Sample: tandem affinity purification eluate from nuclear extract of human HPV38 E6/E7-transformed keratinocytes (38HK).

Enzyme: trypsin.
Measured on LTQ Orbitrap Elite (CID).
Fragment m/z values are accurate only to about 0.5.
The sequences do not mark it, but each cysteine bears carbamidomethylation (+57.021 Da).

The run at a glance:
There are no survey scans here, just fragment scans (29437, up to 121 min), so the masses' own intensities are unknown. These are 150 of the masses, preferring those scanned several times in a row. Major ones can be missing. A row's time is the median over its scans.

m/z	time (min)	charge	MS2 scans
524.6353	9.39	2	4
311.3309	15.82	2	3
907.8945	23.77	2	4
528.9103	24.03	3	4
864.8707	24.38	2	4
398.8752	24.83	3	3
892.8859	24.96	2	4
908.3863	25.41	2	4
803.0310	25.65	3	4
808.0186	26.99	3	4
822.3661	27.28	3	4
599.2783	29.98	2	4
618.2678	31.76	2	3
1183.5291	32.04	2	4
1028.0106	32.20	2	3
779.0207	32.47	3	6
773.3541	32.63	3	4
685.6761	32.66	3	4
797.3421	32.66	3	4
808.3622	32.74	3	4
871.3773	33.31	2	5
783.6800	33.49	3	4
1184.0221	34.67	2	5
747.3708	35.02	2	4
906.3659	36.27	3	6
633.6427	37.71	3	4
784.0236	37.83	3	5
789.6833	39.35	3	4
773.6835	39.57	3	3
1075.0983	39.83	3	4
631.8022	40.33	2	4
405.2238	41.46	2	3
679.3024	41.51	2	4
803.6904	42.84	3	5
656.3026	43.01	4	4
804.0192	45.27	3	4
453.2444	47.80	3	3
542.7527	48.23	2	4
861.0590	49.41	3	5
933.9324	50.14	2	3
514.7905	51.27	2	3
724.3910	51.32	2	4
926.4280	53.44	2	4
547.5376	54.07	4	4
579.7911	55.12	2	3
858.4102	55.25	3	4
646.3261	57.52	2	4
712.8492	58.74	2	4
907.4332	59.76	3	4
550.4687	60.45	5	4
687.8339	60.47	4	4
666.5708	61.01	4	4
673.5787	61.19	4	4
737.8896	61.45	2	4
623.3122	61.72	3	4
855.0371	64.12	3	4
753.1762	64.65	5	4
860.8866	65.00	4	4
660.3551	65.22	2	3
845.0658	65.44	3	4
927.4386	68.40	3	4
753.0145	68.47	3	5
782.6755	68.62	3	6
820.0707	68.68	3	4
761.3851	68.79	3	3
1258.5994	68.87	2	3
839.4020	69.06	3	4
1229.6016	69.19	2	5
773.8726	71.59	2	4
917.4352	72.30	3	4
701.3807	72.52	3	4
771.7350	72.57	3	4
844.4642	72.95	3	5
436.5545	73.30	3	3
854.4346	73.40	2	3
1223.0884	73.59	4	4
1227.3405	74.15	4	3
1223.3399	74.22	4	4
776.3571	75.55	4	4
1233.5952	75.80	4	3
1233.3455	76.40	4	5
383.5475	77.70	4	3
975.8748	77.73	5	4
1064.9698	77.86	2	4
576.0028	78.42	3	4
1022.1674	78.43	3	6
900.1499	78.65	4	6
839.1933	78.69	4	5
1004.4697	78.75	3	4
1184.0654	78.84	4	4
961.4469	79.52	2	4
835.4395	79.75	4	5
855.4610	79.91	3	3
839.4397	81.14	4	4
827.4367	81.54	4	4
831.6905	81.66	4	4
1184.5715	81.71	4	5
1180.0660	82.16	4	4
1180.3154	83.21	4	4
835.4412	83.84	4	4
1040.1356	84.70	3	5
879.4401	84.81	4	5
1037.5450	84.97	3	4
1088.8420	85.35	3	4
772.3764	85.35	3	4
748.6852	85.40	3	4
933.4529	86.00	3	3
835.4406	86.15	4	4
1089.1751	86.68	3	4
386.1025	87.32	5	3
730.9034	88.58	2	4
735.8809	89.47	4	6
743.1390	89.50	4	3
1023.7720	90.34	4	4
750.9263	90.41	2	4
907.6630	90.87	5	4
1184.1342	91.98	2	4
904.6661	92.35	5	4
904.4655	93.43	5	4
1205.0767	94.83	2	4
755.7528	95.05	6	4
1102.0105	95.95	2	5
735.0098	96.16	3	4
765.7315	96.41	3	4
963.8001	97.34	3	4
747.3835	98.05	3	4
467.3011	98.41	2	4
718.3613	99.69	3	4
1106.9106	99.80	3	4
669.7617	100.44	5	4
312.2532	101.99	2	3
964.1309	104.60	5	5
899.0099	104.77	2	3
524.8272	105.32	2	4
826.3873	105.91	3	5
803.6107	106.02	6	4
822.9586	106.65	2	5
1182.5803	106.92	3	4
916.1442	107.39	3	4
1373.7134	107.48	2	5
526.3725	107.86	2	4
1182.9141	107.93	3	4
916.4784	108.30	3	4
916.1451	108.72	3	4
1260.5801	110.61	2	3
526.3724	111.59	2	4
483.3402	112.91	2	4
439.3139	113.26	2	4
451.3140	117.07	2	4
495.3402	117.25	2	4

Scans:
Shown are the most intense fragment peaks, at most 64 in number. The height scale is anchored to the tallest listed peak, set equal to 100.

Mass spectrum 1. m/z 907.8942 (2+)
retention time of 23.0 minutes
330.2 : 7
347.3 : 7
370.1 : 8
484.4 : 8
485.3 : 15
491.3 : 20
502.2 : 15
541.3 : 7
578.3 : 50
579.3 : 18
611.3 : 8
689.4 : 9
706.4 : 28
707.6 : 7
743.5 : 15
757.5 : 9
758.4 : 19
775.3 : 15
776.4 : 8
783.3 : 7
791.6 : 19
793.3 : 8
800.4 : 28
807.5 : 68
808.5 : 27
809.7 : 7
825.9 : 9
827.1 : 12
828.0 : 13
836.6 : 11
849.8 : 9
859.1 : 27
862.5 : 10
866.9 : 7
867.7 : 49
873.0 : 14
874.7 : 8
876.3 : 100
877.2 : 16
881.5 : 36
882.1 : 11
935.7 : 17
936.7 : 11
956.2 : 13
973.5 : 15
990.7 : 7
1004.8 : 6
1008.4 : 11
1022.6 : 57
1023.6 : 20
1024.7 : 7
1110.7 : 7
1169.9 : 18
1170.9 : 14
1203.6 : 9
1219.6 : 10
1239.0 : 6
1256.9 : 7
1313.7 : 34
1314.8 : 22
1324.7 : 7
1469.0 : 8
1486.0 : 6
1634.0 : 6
Identified fragments:
347.3 → y3
491.3 → y5
578.3 → y6
706.4 → y7
807.5 → y8
935.7 → y9
1022.6 → y10
1313.7 → y13
743.5 → y15 2+
800.4 → y16 2+
502.2 → b6
793.3 → b9
1008.4 → b11
1324.7 → b14
689.4 → y7-NH3
791.6 → y16-H2O 2+
827.1 → y17-H2O 2+
370.1 → b5-NH3
484.4 → b6-H2O
485.3 → b6-NH3
541.3 → b7-H2O
775.3 → b9-H2O
579.3 → y6 isotope
776.4 → b9-H2O isotope
808.5 → y8 isotope
936.7 → y9 isotope
1023.6 → y10 isotope
1314.8 → y13 isotope
Best hit: SGANGDGSM(+15.99)SQTQSGSTVK
Reliability: very high, 99%

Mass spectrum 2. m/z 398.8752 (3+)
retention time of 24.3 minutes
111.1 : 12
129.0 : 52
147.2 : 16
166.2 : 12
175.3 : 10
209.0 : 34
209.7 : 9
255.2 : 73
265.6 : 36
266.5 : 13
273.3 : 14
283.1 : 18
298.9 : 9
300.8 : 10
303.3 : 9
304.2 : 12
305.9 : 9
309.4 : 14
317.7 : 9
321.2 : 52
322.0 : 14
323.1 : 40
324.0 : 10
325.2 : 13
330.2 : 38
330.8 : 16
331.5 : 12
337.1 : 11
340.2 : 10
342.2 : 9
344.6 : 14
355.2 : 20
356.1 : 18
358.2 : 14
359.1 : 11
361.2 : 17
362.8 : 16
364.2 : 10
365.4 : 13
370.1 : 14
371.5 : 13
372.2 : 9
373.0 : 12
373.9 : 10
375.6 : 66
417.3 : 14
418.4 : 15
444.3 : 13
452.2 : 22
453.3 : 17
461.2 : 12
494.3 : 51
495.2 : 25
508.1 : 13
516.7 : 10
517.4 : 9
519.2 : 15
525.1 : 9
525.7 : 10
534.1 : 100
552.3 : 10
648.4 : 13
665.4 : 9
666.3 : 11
Identified fragments:
175.3 → y1
303.3 → y2
417.3 → y3
209.0 → y3 2+
265.6 → y4 2+
330.2 → y5 2+
452.2 → y7 2+
534.1 → y8 2+
665.4 → b5
Best hit: KYEDEINKR
Reliability: very high, 99%

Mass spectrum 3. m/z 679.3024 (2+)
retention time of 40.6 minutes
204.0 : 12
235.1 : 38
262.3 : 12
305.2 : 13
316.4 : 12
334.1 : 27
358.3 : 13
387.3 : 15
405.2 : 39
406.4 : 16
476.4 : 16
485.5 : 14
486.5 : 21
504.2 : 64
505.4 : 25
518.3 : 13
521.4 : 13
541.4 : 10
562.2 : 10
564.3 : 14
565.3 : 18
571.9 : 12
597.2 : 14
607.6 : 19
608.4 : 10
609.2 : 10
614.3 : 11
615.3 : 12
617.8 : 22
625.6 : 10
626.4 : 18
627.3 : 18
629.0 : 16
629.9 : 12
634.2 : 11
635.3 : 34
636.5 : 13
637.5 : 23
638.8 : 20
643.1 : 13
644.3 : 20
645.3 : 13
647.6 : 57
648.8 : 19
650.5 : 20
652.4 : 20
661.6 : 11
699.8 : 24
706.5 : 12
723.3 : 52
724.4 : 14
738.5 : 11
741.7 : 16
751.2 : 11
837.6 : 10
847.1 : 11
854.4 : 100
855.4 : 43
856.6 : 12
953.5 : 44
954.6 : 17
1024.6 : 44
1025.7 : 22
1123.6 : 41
Identified fragments:
305.2 → y3
521.4 → y5
723.3 → y7
854.4 → y8
953.5 → y9
1024.6 → y10
1123.6 → y11
562.2 → y11 2+
235.1 → b2
334.1 → b3
405.2 → b4
504.2 → b5
635.3 → b6
505.4 → b5 isotope
724.4 → y7 isotope
855.4 → y8 isotope
954.6 → y9 isotope
1025.7 → y10 isotope
Best hit: SM(+15.99)VAVMDSDTTGK
Reliability: very high, 99%

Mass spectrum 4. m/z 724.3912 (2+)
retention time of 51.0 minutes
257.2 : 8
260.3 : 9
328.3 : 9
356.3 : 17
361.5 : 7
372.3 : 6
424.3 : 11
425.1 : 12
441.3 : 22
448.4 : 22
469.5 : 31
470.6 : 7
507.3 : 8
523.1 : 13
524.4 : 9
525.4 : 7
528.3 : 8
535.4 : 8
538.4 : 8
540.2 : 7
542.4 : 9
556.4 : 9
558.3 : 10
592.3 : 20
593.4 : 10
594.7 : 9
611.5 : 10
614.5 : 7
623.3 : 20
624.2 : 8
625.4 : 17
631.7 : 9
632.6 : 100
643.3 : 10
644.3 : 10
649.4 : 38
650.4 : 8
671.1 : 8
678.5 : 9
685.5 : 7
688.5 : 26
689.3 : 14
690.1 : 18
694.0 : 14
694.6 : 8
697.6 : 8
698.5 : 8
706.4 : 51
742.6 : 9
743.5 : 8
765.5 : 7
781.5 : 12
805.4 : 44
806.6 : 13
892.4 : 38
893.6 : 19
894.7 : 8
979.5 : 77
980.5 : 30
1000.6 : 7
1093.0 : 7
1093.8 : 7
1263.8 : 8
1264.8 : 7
Identified fragments:
260.3 → y2
448.4 → y4
535.4 → y5
592.3 → y6
649.4 → y7
706.4 → y8
805.4 → y9
892.4 → y10
979.5 → y11
1263.8 → y15
632.6 → y15 2+
356.3 → b5
469.5 → b6
556.4 → b7
643.3 → b8
742.6 → b9
1000.6 → b13
538.4 → b7-H2O
625.4 → b8-H2O
328.3 → a5
441.3 → a6
528.3 → a7
470.6 → b6 isotope
593.4 → y6 isotope
650.4 → y7 isotope
806.6 → y9 isotope
893.6 → y10 isotope
980.5 → y11 isotope
1264.8 → y15 isotope
Best hit: AIGGGLSSVGGGSSTIK
Reliability: very high, 99%

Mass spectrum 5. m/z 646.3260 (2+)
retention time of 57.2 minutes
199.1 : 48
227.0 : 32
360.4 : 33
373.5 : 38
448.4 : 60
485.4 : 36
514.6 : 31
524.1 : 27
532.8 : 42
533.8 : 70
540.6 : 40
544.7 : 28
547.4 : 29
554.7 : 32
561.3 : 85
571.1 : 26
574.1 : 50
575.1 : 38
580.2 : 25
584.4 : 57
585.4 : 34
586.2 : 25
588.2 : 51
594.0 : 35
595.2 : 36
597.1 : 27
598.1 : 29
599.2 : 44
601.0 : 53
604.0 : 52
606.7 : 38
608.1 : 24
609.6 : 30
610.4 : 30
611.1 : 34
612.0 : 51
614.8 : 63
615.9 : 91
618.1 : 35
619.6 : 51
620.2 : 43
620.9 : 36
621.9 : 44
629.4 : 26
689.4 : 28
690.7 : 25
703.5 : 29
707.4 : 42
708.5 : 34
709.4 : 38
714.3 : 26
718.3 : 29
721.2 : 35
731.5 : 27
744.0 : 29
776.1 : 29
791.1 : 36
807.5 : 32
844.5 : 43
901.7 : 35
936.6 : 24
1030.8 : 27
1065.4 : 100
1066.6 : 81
Identified fragments:
448.4 → y4
561.3 → y5
807.5 → y7
936.6 → y8
1065.4 → y9
227.0 → b2
485.4 → b4
584.4 → b5
731.5 → b6
844.5 → b7
199.1 → a2
703.5 → a6
1066.6 → y9 isotope
Best hit: LIEEVM(+15.99)IGEDK
Reliability: very high, 99%

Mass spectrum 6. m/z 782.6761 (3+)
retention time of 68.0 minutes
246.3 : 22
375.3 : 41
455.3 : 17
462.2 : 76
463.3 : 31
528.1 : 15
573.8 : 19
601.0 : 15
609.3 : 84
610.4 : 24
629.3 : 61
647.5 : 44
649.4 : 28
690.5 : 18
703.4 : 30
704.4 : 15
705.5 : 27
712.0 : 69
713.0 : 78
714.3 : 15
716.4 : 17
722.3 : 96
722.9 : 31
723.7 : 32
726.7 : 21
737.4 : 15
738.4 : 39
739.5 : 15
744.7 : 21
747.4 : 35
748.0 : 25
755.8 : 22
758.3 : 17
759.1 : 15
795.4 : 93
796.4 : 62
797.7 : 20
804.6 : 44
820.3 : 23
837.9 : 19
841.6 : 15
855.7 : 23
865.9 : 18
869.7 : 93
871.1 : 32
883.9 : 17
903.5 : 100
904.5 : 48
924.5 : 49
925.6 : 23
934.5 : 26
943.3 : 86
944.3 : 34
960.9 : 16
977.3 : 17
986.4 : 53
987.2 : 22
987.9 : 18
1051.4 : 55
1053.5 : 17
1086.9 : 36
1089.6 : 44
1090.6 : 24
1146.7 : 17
Identified fragments:
246.3 → y2
375.3 → y3
462.2 → y4
609.3 → y5
738.4 → y6
795.4 → y7
924.5 → y8
1053.5 → y9
601.0 → y10 2+
629.3 → y11 2+
722.3 → y13 2+
455.3 → b4
804.6 → b6
903.5 → b7
1089.6 → b9
1146.7 → b10
573.8 → b10 2+
647.5 → b11 2+
712.0 → b12 2+
869.7 → b15 2+
943.3 → b16 2+
986.4 → b17 2+
1086.9 → b19 2+
463.3 → y4 isotope
610.4 → y5 isotope
739.5 → y6 isotope
904.5 → b7 isotope
925.6 → y8 isotope
1090.6 → b9 isotope
Best hit: AFVHWYVGEGM(+15.99)EEGEFSEAR
Reliability: very high, 99%

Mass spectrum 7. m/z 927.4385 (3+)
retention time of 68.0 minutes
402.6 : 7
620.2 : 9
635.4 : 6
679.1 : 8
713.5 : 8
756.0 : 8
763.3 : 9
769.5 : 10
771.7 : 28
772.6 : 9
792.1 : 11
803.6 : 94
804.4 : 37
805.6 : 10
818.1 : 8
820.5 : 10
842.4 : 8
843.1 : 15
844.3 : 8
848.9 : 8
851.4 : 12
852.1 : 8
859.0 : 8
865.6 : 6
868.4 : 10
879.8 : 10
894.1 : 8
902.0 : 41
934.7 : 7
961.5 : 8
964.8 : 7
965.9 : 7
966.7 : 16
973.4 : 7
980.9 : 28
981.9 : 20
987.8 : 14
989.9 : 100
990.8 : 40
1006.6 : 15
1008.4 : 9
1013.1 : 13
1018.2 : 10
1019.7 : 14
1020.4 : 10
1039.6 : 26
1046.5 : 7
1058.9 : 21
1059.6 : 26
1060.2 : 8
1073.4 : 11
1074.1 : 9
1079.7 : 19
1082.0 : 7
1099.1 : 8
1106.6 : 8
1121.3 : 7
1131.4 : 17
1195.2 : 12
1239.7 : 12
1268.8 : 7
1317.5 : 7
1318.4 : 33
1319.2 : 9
Identified fragments:
635.4 → y5
803.6 → y7
1079.7 → y9
1239.7 → y10
1020.4 → y18 2+
679.1 → b12 2+
771.7 → b14 2+
851.4 → b15 2+
989.9 → b17 2+
804.4 → y7 isotope
Best hit: AYHEQLTVAEITNACFEPANQM(+15.99)VK
Reliability: high, 90%

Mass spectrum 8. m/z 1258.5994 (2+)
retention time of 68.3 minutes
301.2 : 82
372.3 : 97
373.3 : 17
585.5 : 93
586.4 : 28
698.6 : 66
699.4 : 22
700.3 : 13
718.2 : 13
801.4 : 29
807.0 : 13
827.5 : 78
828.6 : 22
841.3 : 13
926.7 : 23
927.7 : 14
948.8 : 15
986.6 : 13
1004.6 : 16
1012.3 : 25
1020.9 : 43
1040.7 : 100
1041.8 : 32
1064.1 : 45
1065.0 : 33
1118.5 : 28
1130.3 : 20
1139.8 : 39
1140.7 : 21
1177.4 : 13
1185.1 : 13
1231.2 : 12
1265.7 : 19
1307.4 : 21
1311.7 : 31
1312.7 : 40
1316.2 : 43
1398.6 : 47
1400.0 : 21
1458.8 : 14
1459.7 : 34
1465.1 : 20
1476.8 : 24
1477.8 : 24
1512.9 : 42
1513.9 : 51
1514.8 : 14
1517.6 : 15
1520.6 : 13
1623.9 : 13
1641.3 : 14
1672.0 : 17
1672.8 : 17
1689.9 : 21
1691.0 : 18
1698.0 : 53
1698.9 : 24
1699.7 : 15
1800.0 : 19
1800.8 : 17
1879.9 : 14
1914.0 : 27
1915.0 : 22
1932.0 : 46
Identified fragments:
301.2 → y3
372.3 → y4
585.5 → y6
698.6 → y7
827.5 → y8
926.7 → y9
1040.7 → y10
1139.8 → y11
1311.7 → y13
1398.6 → y14
1512.9 → y15
1698.0 → y17
1020.9 → y20 2+
1064.1 → y21 2+
718.2 → b6
1004.6 → b9
1118.5 → b10
1476.8 → b14
1689.9 → b16
1932.0 → b18
1623.9 → y16-NH3
801.4 → b7-H2O
986.6 → b9-H2O
1458.8 → b14-H2O
1459.7 → b14-NH3
1914.0 → b18-H2O
373.3 → y4 isotope
586.4 → y6 isotope
828.6 → y8 isotope
927.7 → y9 isotope
1041.8 → y10 isotope
1140.7 → y11 isotope
1477.8 → b14 isotope
1691.0 → b16 isotope
1698.9 → y17 isotope
Best hit: EEMSQLTGQNSGDVNVEINVAPGK
Reliability: very high, 99%

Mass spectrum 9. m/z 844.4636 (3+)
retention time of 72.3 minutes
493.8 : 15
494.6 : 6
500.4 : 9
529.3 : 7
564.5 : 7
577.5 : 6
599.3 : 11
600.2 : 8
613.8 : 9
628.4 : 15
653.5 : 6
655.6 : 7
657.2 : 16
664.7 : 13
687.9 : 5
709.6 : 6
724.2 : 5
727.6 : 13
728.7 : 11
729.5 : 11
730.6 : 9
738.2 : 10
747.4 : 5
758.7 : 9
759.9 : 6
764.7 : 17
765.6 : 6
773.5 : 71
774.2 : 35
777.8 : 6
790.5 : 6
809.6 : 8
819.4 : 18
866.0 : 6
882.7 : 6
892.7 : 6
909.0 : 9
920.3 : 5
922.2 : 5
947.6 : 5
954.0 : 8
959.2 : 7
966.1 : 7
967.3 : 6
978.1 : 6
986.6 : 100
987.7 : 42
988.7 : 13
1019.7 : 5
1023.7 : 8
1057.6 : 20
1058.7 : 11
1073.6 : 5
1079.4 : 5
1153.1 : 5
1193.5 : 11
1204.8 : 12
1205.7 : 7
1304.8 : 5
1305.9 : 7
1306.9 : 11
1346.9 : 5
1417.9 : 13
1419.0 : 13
Identified fragments:
790.5 → y7
986.6 → y9
493.8 → y9 2+
1057.6 → y10
529.3 → y10 2+
1204.8 → y11
653.5 → y12 2+
1023.7 → y19 2+
599.3 → b6
564.5 → b11 2+
613.8 → b12 2+
664.7 → b13 2+
738.2 → b14 2+
773.5 → b15 2+
978.1 → b19 2+
1193.5 → b23 2+
764.7 → b15-H2O 2+
987.7 → y9 isotope
1058.7 → y10 isotope
1205.7 → y11 isotope
Best hit: VETGVLKPGM(+15.99)VVTFAPVNVTTEVK
Reliability: high, 95%

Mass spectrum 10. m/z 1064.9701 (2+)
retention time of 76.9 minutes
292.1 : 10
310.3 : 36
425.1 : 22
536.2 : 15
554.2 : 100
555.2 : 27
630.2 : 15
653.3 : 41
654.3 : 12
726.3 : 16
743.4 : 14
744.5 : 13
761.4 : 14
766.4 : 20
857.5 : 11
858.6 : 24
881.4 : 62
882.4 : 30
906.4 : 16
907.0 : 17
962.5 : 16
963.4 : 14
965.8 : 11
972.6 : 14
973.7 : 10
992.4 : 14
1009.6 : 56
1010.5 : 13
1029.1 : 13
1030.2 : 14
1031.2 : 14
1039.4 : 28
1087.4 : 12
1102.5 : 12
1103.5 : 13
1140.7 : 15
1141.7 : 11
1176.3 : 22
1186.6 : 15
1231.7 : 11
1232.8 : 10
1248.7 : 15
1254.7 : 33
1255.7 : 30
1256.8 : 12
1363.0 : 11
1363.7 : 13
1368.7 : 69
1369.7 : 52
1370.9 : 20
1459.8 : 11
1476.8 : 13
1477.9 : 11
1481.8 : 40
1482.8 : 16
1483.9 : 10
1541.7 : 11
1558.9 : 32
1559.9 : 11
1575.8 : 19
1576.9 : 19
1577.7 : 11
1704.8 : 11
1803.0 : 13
Identified fragments:
310.3 → y2
425.1 → y3
554.2 → y4
653.3 → y5
766.4 → y6
881.4 → y7
1009.6 → y8
1140.7 → y9
1254.7 → y10
1368.7 → y11
1481.8 → y12
906.4 → y15 2+
761.4 → b7
1248.7 → b11
1363.7 → b12
1476.8 → b13
1575.8 → b14
1704.8 → b15
292.1 → y2-H2O
630.2 → b6-H2O
743.4 → b7-H2O
857.5 → b8-H2O
1102.5 → b10-H2O
1103.5 → b10-NH3
555.2 → y4 isotope
654.3 → y5 isotope
882.4 → y7 isotope
1010.5 → y8 isotope
1141.7 → y9 isotope
1255.7 → y10 isotope
1369.7 → y11 isotope
1477.9 → b13 isotope
1482.8 → y12 isotope
1576.9 → b14 isotope
Best hit: TSQ(+0.98)NSELNNMQDLVEDYK
Reliability: low, 50%
Next best: TSQN(+0.98)SELNNMQDLVEDYK [low, 45%]

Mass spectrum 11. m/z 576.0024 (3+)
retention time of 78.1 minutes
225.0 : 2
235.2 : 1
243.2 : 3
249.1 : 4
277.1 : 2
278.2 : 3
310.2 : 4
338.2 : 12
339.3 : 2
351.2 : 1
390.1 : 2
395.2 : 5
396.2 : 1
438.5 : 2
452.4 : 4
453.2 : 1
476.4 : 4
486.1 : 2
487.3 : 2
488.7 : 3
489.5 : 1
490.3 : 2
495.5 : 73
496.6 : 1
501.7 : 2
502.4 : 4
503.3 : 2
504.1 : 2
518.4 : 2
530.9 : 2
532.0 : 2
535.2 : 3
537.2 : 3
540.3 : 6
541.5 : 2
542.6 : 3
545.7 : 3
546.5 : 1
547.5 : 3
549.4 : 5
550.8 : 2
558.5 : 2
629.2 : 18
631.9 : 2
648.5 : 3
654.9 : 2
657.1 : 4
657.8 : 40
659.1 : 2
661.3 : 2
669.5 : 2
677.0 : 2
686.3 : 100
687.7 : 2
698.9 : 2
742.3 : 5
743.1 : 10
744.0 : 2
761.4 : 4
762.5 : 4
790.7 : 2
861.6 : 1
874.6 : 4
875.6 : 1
Identified fragments:
487.3 → y8 2+
657.8 → y12 2+
686.3 → y13 2+
495.5 → y14 3+
243.2 → b2
338.2 → b3-H2O
395.2 → b4-H2O
629.2 → y11 2+ or b12 2+
396.2 → b4-H2O isotope
Best hit: ELLGGPSVFLFPPKPK
Reliability: high, 90%
Next best: ELLGGPSVFIFPPKPK [very low, 10%]

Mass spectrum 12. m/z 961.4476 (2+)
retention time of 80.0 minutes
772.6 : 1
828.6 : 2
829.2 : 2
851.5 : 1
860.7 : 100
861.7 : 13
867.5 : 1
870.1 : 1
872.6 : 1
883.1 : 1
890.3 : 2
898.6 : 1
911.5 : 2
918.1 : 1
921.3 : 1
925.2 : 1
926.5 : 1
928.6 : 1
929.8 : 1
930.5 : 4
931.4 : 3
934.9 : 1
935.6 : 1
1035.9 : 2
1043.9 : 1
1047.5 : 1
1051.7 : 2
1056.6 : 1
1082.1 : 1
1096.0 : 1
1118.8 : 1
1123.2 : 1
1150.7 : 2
Identified fragments:
860.7 → y15 2+
930.5 → y8-H2O
Best hit: TTPPM(+15.99)LDSDGSFFLYSK
Reliability: low, 60%

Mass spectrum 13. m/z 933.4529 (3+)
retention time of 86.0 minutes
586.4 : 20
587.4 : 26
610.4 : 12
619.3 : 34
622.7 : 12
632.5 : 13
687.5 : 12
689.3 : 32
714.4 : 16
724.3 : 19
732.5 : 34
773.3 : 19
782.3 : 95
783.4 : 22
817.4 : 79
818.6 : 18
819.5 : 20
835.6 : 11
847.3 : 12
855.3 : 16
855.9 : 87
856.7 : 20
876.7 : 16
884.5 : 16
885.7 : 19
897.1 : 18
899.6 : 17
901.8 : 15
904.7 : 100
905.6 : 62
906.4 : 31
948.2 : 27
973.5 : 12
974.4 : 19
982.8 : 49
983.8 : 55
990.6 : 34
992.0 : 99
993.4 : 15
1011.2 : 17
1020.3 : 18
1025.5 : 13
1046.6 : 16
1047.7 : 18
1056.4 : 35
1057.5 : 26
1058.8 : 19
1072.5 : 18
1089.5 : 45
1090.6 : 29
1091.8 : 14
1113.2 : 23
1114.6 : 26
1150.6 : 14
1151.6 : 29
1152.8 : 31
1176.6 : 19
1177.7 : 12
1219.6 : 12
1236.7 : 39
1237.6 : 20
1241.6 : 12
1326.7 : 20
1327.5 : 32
Identified fragments:
632.5 → y5
689.3 → y6
817.4 → y8
1089.5 → y11
1236.7 → y12
1056.4 → y19 2+
1113.2 → y20 2+
1327.5 → y24 2+
687.5 → b7
990.6 → b9
732.5 → b13 2+
782.3 → b14 2+
948.2 → b17 2+
1020.3 → b19 2+
1326.7 → b25 2+
1072.5 → y11-NH3
1219.6 → y12-NH3
973.5 → b9-NH3
1011.2 → b19-H2O 2+
1046.6 → b20-H2O 2+
855.9 → b15 2+ or y16 2+
982.8 → y18 2+ or b18-H2O 2+
818.6 → y8 isotope
1090.6 → y11 isotope
1237.6 → y12 isotope
Best hit: SGPFGQIFRPDNFVFGQSGAGNNWAK
Reliability: very high, 99%

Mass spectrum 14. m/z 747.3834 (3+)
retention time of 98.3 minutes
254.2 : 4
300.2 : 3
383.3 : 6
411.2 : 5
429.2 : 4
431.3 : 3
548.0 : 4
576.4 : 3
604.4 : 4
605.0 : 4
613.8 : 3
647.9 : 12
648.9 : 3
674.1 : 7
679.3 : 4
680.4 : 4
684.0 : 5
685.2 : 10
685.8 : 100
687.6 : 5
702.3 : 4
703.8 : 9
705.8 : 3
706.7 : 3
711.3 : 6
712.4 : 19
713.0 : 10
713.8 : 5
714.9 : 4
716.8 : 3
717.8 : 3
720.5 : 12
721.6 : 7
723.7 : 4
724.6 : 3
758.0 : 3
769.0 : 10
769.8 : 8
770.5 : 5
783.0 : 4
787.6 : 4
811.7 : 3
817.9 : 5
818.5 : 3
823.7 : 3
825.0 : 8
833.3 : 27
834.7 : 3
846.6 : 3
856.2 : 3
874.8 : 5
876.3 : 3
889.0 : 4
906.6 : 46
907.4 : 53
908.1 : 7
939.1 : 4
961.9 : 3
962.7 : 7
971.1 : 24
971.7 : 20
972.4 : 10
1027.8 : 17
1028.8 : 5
Identified fragments:
712.4 → y12 2+
769.0 → y13 2+
833.3 → y14 2+
906.6 → y15 2+
971.1 → y16 2+
1027.8 → y17 2+
685.8 → y17 3+
300.2 → b3
429.2 → b4
411.2 → b4-H2O
647.9 → y11 2+ or y16 3+
703.8 → y12-H2O 2+ or y12-NH3 2+
Best hit: ADLEM(+15.99)QIESLTEELAYLKK
Reliability: very high, 99%

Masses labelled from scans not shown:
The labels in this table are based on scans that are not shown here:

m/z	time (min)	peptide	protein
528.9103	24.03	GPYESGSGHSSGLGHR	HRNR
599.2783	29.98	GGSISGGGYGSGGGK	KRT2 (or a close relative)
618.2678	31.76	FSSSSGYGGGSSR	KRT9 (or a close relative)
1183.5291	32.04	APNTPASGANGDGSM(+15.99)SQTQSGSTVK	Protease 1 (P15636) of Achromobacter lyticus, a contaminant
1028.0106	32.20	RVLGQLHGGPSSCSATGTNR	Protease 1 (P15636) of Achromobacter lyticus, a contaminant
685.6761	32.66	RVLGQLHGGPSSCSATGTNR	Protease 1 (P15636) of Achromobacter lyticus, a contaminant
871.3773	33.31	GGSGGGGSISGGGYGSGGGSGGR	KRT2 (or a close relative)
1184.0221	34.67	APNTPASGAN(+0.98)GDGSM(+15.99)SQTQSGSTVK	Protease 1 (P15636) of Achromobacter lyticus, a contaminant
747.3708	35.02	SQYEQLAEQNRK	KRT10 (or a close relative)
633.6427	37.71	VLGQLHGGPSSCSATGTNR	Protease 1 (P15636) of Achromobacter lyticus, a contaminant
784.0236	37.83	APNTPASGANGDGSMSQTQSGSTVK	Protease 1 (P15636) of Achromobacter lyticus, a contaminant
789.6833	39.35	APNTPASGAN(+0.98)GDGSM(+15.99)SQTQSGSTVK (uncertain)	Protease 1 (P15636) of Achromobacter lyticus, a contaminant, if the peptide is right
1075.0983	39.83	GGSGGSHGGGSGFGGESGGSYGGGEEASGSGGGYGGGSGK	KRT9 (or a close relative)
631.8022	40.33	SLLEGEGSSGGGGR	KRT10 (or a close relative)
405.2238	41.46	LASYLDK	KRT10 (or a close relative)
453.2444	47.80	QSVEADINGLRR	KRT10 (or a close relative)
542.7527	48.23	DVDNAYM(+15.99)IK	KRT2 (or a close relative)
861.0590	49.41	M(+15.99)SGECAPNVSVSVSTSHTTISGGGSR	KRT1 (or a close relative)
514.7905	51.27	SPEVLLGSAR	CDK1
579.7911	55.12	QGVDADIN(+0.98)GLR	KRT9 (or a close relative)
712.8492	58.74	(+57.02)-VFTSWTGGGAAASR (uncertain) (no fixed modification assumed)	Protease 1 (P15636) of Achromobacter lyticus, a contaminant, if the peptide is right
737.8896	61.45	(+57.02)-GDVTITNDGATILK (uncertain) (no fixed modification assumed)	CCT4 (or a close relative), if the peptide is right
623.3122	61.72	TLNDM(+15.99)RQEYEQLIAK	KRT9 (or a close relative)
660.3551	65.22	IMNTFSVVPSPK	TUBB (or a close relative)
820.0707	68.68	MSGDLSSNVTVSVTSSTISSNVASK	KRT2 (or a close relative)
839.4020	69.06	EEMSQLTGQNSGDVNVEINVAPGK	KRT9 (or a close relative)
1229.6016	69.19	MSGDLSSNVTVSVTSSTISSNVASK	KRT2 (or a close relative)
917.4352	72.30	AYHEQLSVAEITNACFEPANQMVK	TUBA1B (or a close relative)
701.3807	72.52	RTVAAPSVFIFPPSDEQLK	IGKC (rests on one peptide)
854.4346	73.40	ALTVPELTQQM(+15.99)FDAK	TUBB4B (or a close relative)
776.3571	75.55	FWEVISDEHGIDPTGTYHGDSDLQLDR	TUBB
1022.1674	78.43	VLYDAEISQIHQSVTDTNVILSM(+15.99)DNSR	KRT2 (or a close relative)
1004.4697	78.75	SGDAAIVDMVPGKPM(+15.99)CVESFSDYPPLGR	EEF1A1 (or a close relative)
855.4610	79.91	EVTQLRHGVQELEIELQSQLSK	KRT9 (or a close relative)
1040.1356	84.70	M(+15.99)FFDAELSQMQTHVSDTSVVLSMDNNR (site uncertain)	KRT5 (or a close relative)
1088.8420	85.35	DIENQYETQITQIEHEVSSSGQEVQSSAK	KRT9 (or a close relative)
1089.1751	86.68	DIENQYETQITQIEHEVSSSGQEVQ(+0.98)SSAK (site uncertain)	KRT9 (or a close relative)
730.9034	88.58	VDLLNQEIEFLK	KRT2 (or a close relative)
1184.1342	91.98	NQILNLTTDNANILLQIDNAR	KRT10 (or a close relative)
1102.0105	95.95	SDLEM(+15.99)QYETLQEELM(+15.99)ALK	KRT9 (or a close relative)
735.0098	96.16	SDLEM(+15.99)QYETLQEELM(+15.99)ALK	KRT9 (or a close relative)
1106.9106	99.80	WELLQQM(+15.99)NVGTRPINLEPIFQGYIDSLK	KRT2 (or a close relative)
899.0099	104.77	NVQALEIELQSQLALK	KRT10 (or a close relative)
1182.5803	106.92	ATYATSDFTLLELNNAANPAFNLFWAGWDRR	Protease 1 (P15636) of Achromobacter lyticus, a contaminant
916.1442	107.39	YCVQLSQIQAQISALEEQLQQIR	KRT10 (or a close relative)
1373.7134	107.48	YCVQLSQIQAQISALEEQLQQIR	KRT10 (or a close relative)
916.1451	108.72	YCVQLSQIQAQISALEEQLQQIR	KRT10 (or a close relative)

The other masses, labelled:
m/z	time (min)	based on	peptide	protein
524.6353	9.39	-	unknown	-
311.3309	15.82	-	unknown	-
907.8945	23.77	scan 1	SGANGDGSM(+15.99)SQTQSGSTVK	Protease 1 (P15636) of Achromobacter lyticus, a contaminant
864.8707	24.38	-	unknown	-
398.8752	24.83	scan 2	KYEDEINKR	KRT1 (or a close relative)
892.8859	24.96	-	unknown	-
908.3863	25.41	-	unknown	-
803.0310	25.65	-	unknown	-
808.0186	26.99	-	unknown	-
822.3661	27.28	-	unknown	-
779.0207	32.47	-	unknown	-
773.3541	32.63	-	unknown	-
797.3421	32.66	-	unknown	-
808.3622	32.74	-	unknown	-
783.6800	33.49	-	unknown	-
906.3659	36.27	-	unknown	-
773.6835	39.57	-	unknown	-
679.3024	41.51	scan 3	SM(+15.99)VAVMDSDTTGK	CAPNS1
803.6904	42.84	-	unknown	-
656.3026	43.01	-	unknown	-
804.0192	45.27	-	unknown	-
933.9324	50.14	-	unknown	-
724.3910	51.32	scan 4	AIGGGLSSVGGGSSTIK	KRT6A (or a close relative)
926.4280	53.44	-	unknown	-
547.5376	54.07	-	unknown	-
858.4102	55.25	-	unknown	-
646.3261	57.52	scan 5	LIEEVM(+15.99)IGEDK	CCT2
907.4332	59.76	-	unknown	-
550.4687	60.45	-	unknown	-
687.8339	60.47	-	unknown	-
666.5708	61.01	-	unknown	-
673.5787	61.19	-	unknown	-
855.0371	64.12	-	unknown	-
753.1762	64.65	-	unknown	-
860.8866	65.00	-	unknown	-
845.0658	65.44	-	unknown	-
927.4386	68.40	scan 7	AYHEQLTVAEITNACFEPANQM(+15.99)VK	TUBA1C
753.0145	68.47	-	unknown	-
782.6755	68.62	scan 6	AFVHWYVGEGM(+15.99)EEGEFSEAR	TUBA1B (or a close relative)
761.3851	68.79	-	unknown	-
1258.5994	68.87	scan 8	EEMSQLTGQNSGDVNVEINVAPGK	KRT9 (or a close relative)
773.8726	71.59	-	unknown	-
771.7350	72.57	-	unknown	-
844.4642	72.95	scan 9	VETGVLKPGM(+15.99)VVTFAPVNVTTEVK	EEF1A1 (or a close relative)
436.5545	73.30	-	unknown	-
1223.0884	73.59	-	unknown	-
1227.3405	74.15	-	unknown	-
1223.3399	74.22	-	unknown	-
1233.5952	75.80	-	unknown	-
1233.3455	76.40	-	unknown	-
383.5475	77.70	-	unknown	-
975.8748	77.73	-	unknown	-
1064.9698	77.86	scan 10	TSQ(+0.98)NSELNNMQDLVEDYK (site uncertain)	KRT2 (or a close relative)
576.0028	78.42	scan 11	ELLGGPSVFLFPPKPK	Immunoglobulin gamma-1 heavy chain (P0DOX5) (or a close relative)
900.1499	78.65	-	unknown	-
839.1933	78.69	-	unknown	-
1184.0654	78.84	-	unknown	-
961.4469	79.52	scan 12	TTPPM(+15.99)LDSDGSFFLYSK (uncertain)	IGHG2 (or a close relative), if the peptide is right
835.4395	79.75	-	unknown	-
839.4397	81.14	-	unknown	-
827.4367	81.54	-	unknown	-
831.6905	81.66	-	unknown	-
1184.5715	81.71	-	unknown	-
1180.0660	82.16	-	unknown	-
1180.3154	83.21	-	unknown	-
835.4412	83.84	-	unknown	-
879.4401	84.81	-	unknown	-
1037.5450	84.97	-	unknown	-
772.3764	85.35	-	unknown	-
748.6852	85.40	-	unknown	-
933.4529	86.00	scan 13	SGPFGQIFRPDNFVFGQSGAGNNWAK	TUBB (or a close relative)
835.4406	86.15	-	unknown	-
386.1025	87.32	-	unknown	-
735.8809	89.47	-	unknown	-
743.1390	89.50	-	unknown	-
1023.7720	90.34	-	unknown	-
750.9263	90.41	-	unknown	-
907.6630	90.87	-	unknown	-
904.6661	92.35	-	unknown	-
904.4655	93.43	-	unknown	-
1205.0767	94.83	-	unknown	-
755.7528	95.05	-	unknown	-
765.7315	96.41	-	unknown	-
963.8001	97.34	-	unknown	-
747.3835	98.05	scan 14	ADLEM(+15.99)QIESLTEELAYLKK	KRT10 (or a close relative)
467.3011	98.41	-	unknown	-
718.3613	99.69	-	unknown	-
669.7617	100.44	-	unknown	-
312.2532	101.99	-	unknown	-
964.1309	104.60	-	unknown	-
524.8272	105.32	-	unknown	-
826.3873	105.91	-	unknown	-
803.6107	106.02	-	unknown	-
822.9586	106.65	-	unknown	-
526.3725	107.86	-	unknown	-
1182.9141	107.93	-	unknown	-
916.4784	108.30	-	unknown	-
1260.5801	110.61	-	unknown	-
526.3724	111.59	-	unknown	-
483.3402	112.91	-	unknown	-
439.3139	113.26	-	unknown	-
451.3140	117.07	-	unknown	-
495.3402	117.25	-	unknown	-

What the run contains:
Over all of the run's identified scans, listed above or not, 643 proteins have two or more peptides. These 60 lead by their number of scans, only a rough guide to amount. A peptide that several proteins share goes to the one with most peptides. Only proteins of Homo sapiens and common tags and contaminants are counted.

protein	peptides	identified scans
Keratin, type II cytoskeletal 1 (KRT1, P04264)	107	489
Keratin, type I cytoskeletal 10 (KRT10, P13645)	79	358
Plectin (PLEC, Q15149)	214	304
Keratin, type I cytoskeletal 9 (KRT9, P35527)	70	290
Keratin, type II cytoskeletal 2 epidermal (KRT2, P35908)	73	254
Protease 1 (P15636, Achromobacter lyticus), a common contaminant	42	205
Myosin-9 (MYH9, P35579)	97	178
Tubulin beta chain (TUBB, P07437)	34	141
Cytoplasmic dynein 1 heavy chain 1 (DYNC1H1, Q14204)	100	109
Desmoplakin (DSP, P15924)	82	109
Keratin, type II cytoskeletal 5 (KRT5, P13647)	38	107
Keratin, type I cytoskeletal 14 (KRT14, P02533)	39	92
Keratin, type II cytoskeletal 6A (KRT6A, P02538)	31	82
Trypsin (P00761, Sus scrofa), a common contaminant	20	76
Tubulin alpha-1B chain (TUBA1B, P68363) (or a close relative)	29	74
Coatomer subunit alpha (COPA, P53621)	48	70
Unconventional myosin-XVIIIa (MYO18A, Q92614)	56	69
T-complex protein 1 subunit delta (CCT4, P50991)	27	64
Ras GTPase-activating-like protein IQGAP1 (IQGAP1, P46940)	50	60
Elongation factor 1-alpha 1 (EEF1A1, P68104) (or a close relative)	21	60
Kinesin-1 heavy chain (KIF5B, P33176)	39	57
Keratin, type I cytoskeletal 16 (KRT16, P08779)	27	57
E3 ubiquitin-protein ligase TRIM32 (TRIM32, Q13049)	33	56
Fatty acid synthase (FASN, P49327)	44	54
Dedicator of cytokinesis protein 7 (DOCK7, Q96N67)	44	52
T-complex protein 1 subunit alpha (TCP1, P17987)	28	51
Stalled ribosome sensor GCN1 (GCN1, Q92616)	43	50
Albumin (ALB, P02768)	36	50
T-complex protein 1 subunit gamma (CCT3, P49368)	32	47
ATP-dependent 6-phosphofructokinase, platelet type (PFKP, Q01813)	27	47
Actin, cytoplasmic 2 (ACTG1, P63261)	19	47
RNA cytosine C(5)-methyltransferase NSUN2 (NSUN2, Q08J23)	31	46
Keratin, type I cytoskeletal 19 (KRT19, P08727)	21	46
Heat shock cognate 71 kDa protein (HSPA8, P11142)	24	45
Calmodulin-1 (CALM1, P0DP23)	11	44
Kinesin light chain 2 (KLC2, Q9H0B6)	34	43
T-complex protein 1 subunit beta (CCT2, P78371)	27	42
DNA-dependent protein kinase catalytic subunit (PRKDC, P78527)	36	41
Junction plakoglobin (JUP, P14923)	28	40
Heat shock protein HSP 90-beta (HSP90AB1, P08238)	27	40
Pyruvate kinase PKM (PKM, P14618)	29	39
Heterogeneous nuclear ribonucleoprotein M (HNRNPM, P52272)	27	39
Myosin light chain kinase 2, skeletal/cardiac muscle (MYLK2, Q9H1R3)	8	39
Filaggrin-2 (FLG2, Q5D862)	24	38
Protein phosphatase 3 catalytic subunit alpha (PPP3CA, Q08209)	18	38
T-complex protein 1 subunit epsilon (CCT5, P48643)	22	37
Immunoglobulin gamma-1 heavy chain (P0DOX5) (or a close relative)	14	37
Keratin, type II cytoskeletal 1b (KRT77, Q7Z794)	25	36
E3 ubiquitin-protein ligase UBR5 (UBR5, O95071)	32	35
Keratin, type I cytoskeletal 17 (KRT17, Q04695)	15	35
Desmoglein-1 (DSG1, Q02413)	22	33
Heat shock 70 kDa protein 1A (HSPA1A, P0DMV8)	21	33
Protein FAM83H (FAM83H, Q6ZRV2)	27	32
LIM domain and actin-binding protein 1 (LIMA1, Q9UHB6)	22	32
Hornerin (HRNR, Q86YZ3)	17	32
Serpin B3 (SERPINB3, P29508)	18	31
GTPase-activating protein and VPS9 domain-containing protein 1 (GAPVD1, Q14C86)	26	30
Tumor protein D54 (TPD52L2, O43399)	14	30
Immunoglobulin kappa light chain (P0DOX7) (or a close relative)	9	30
Protein S100-A9 (S100A9, P06702)	8	30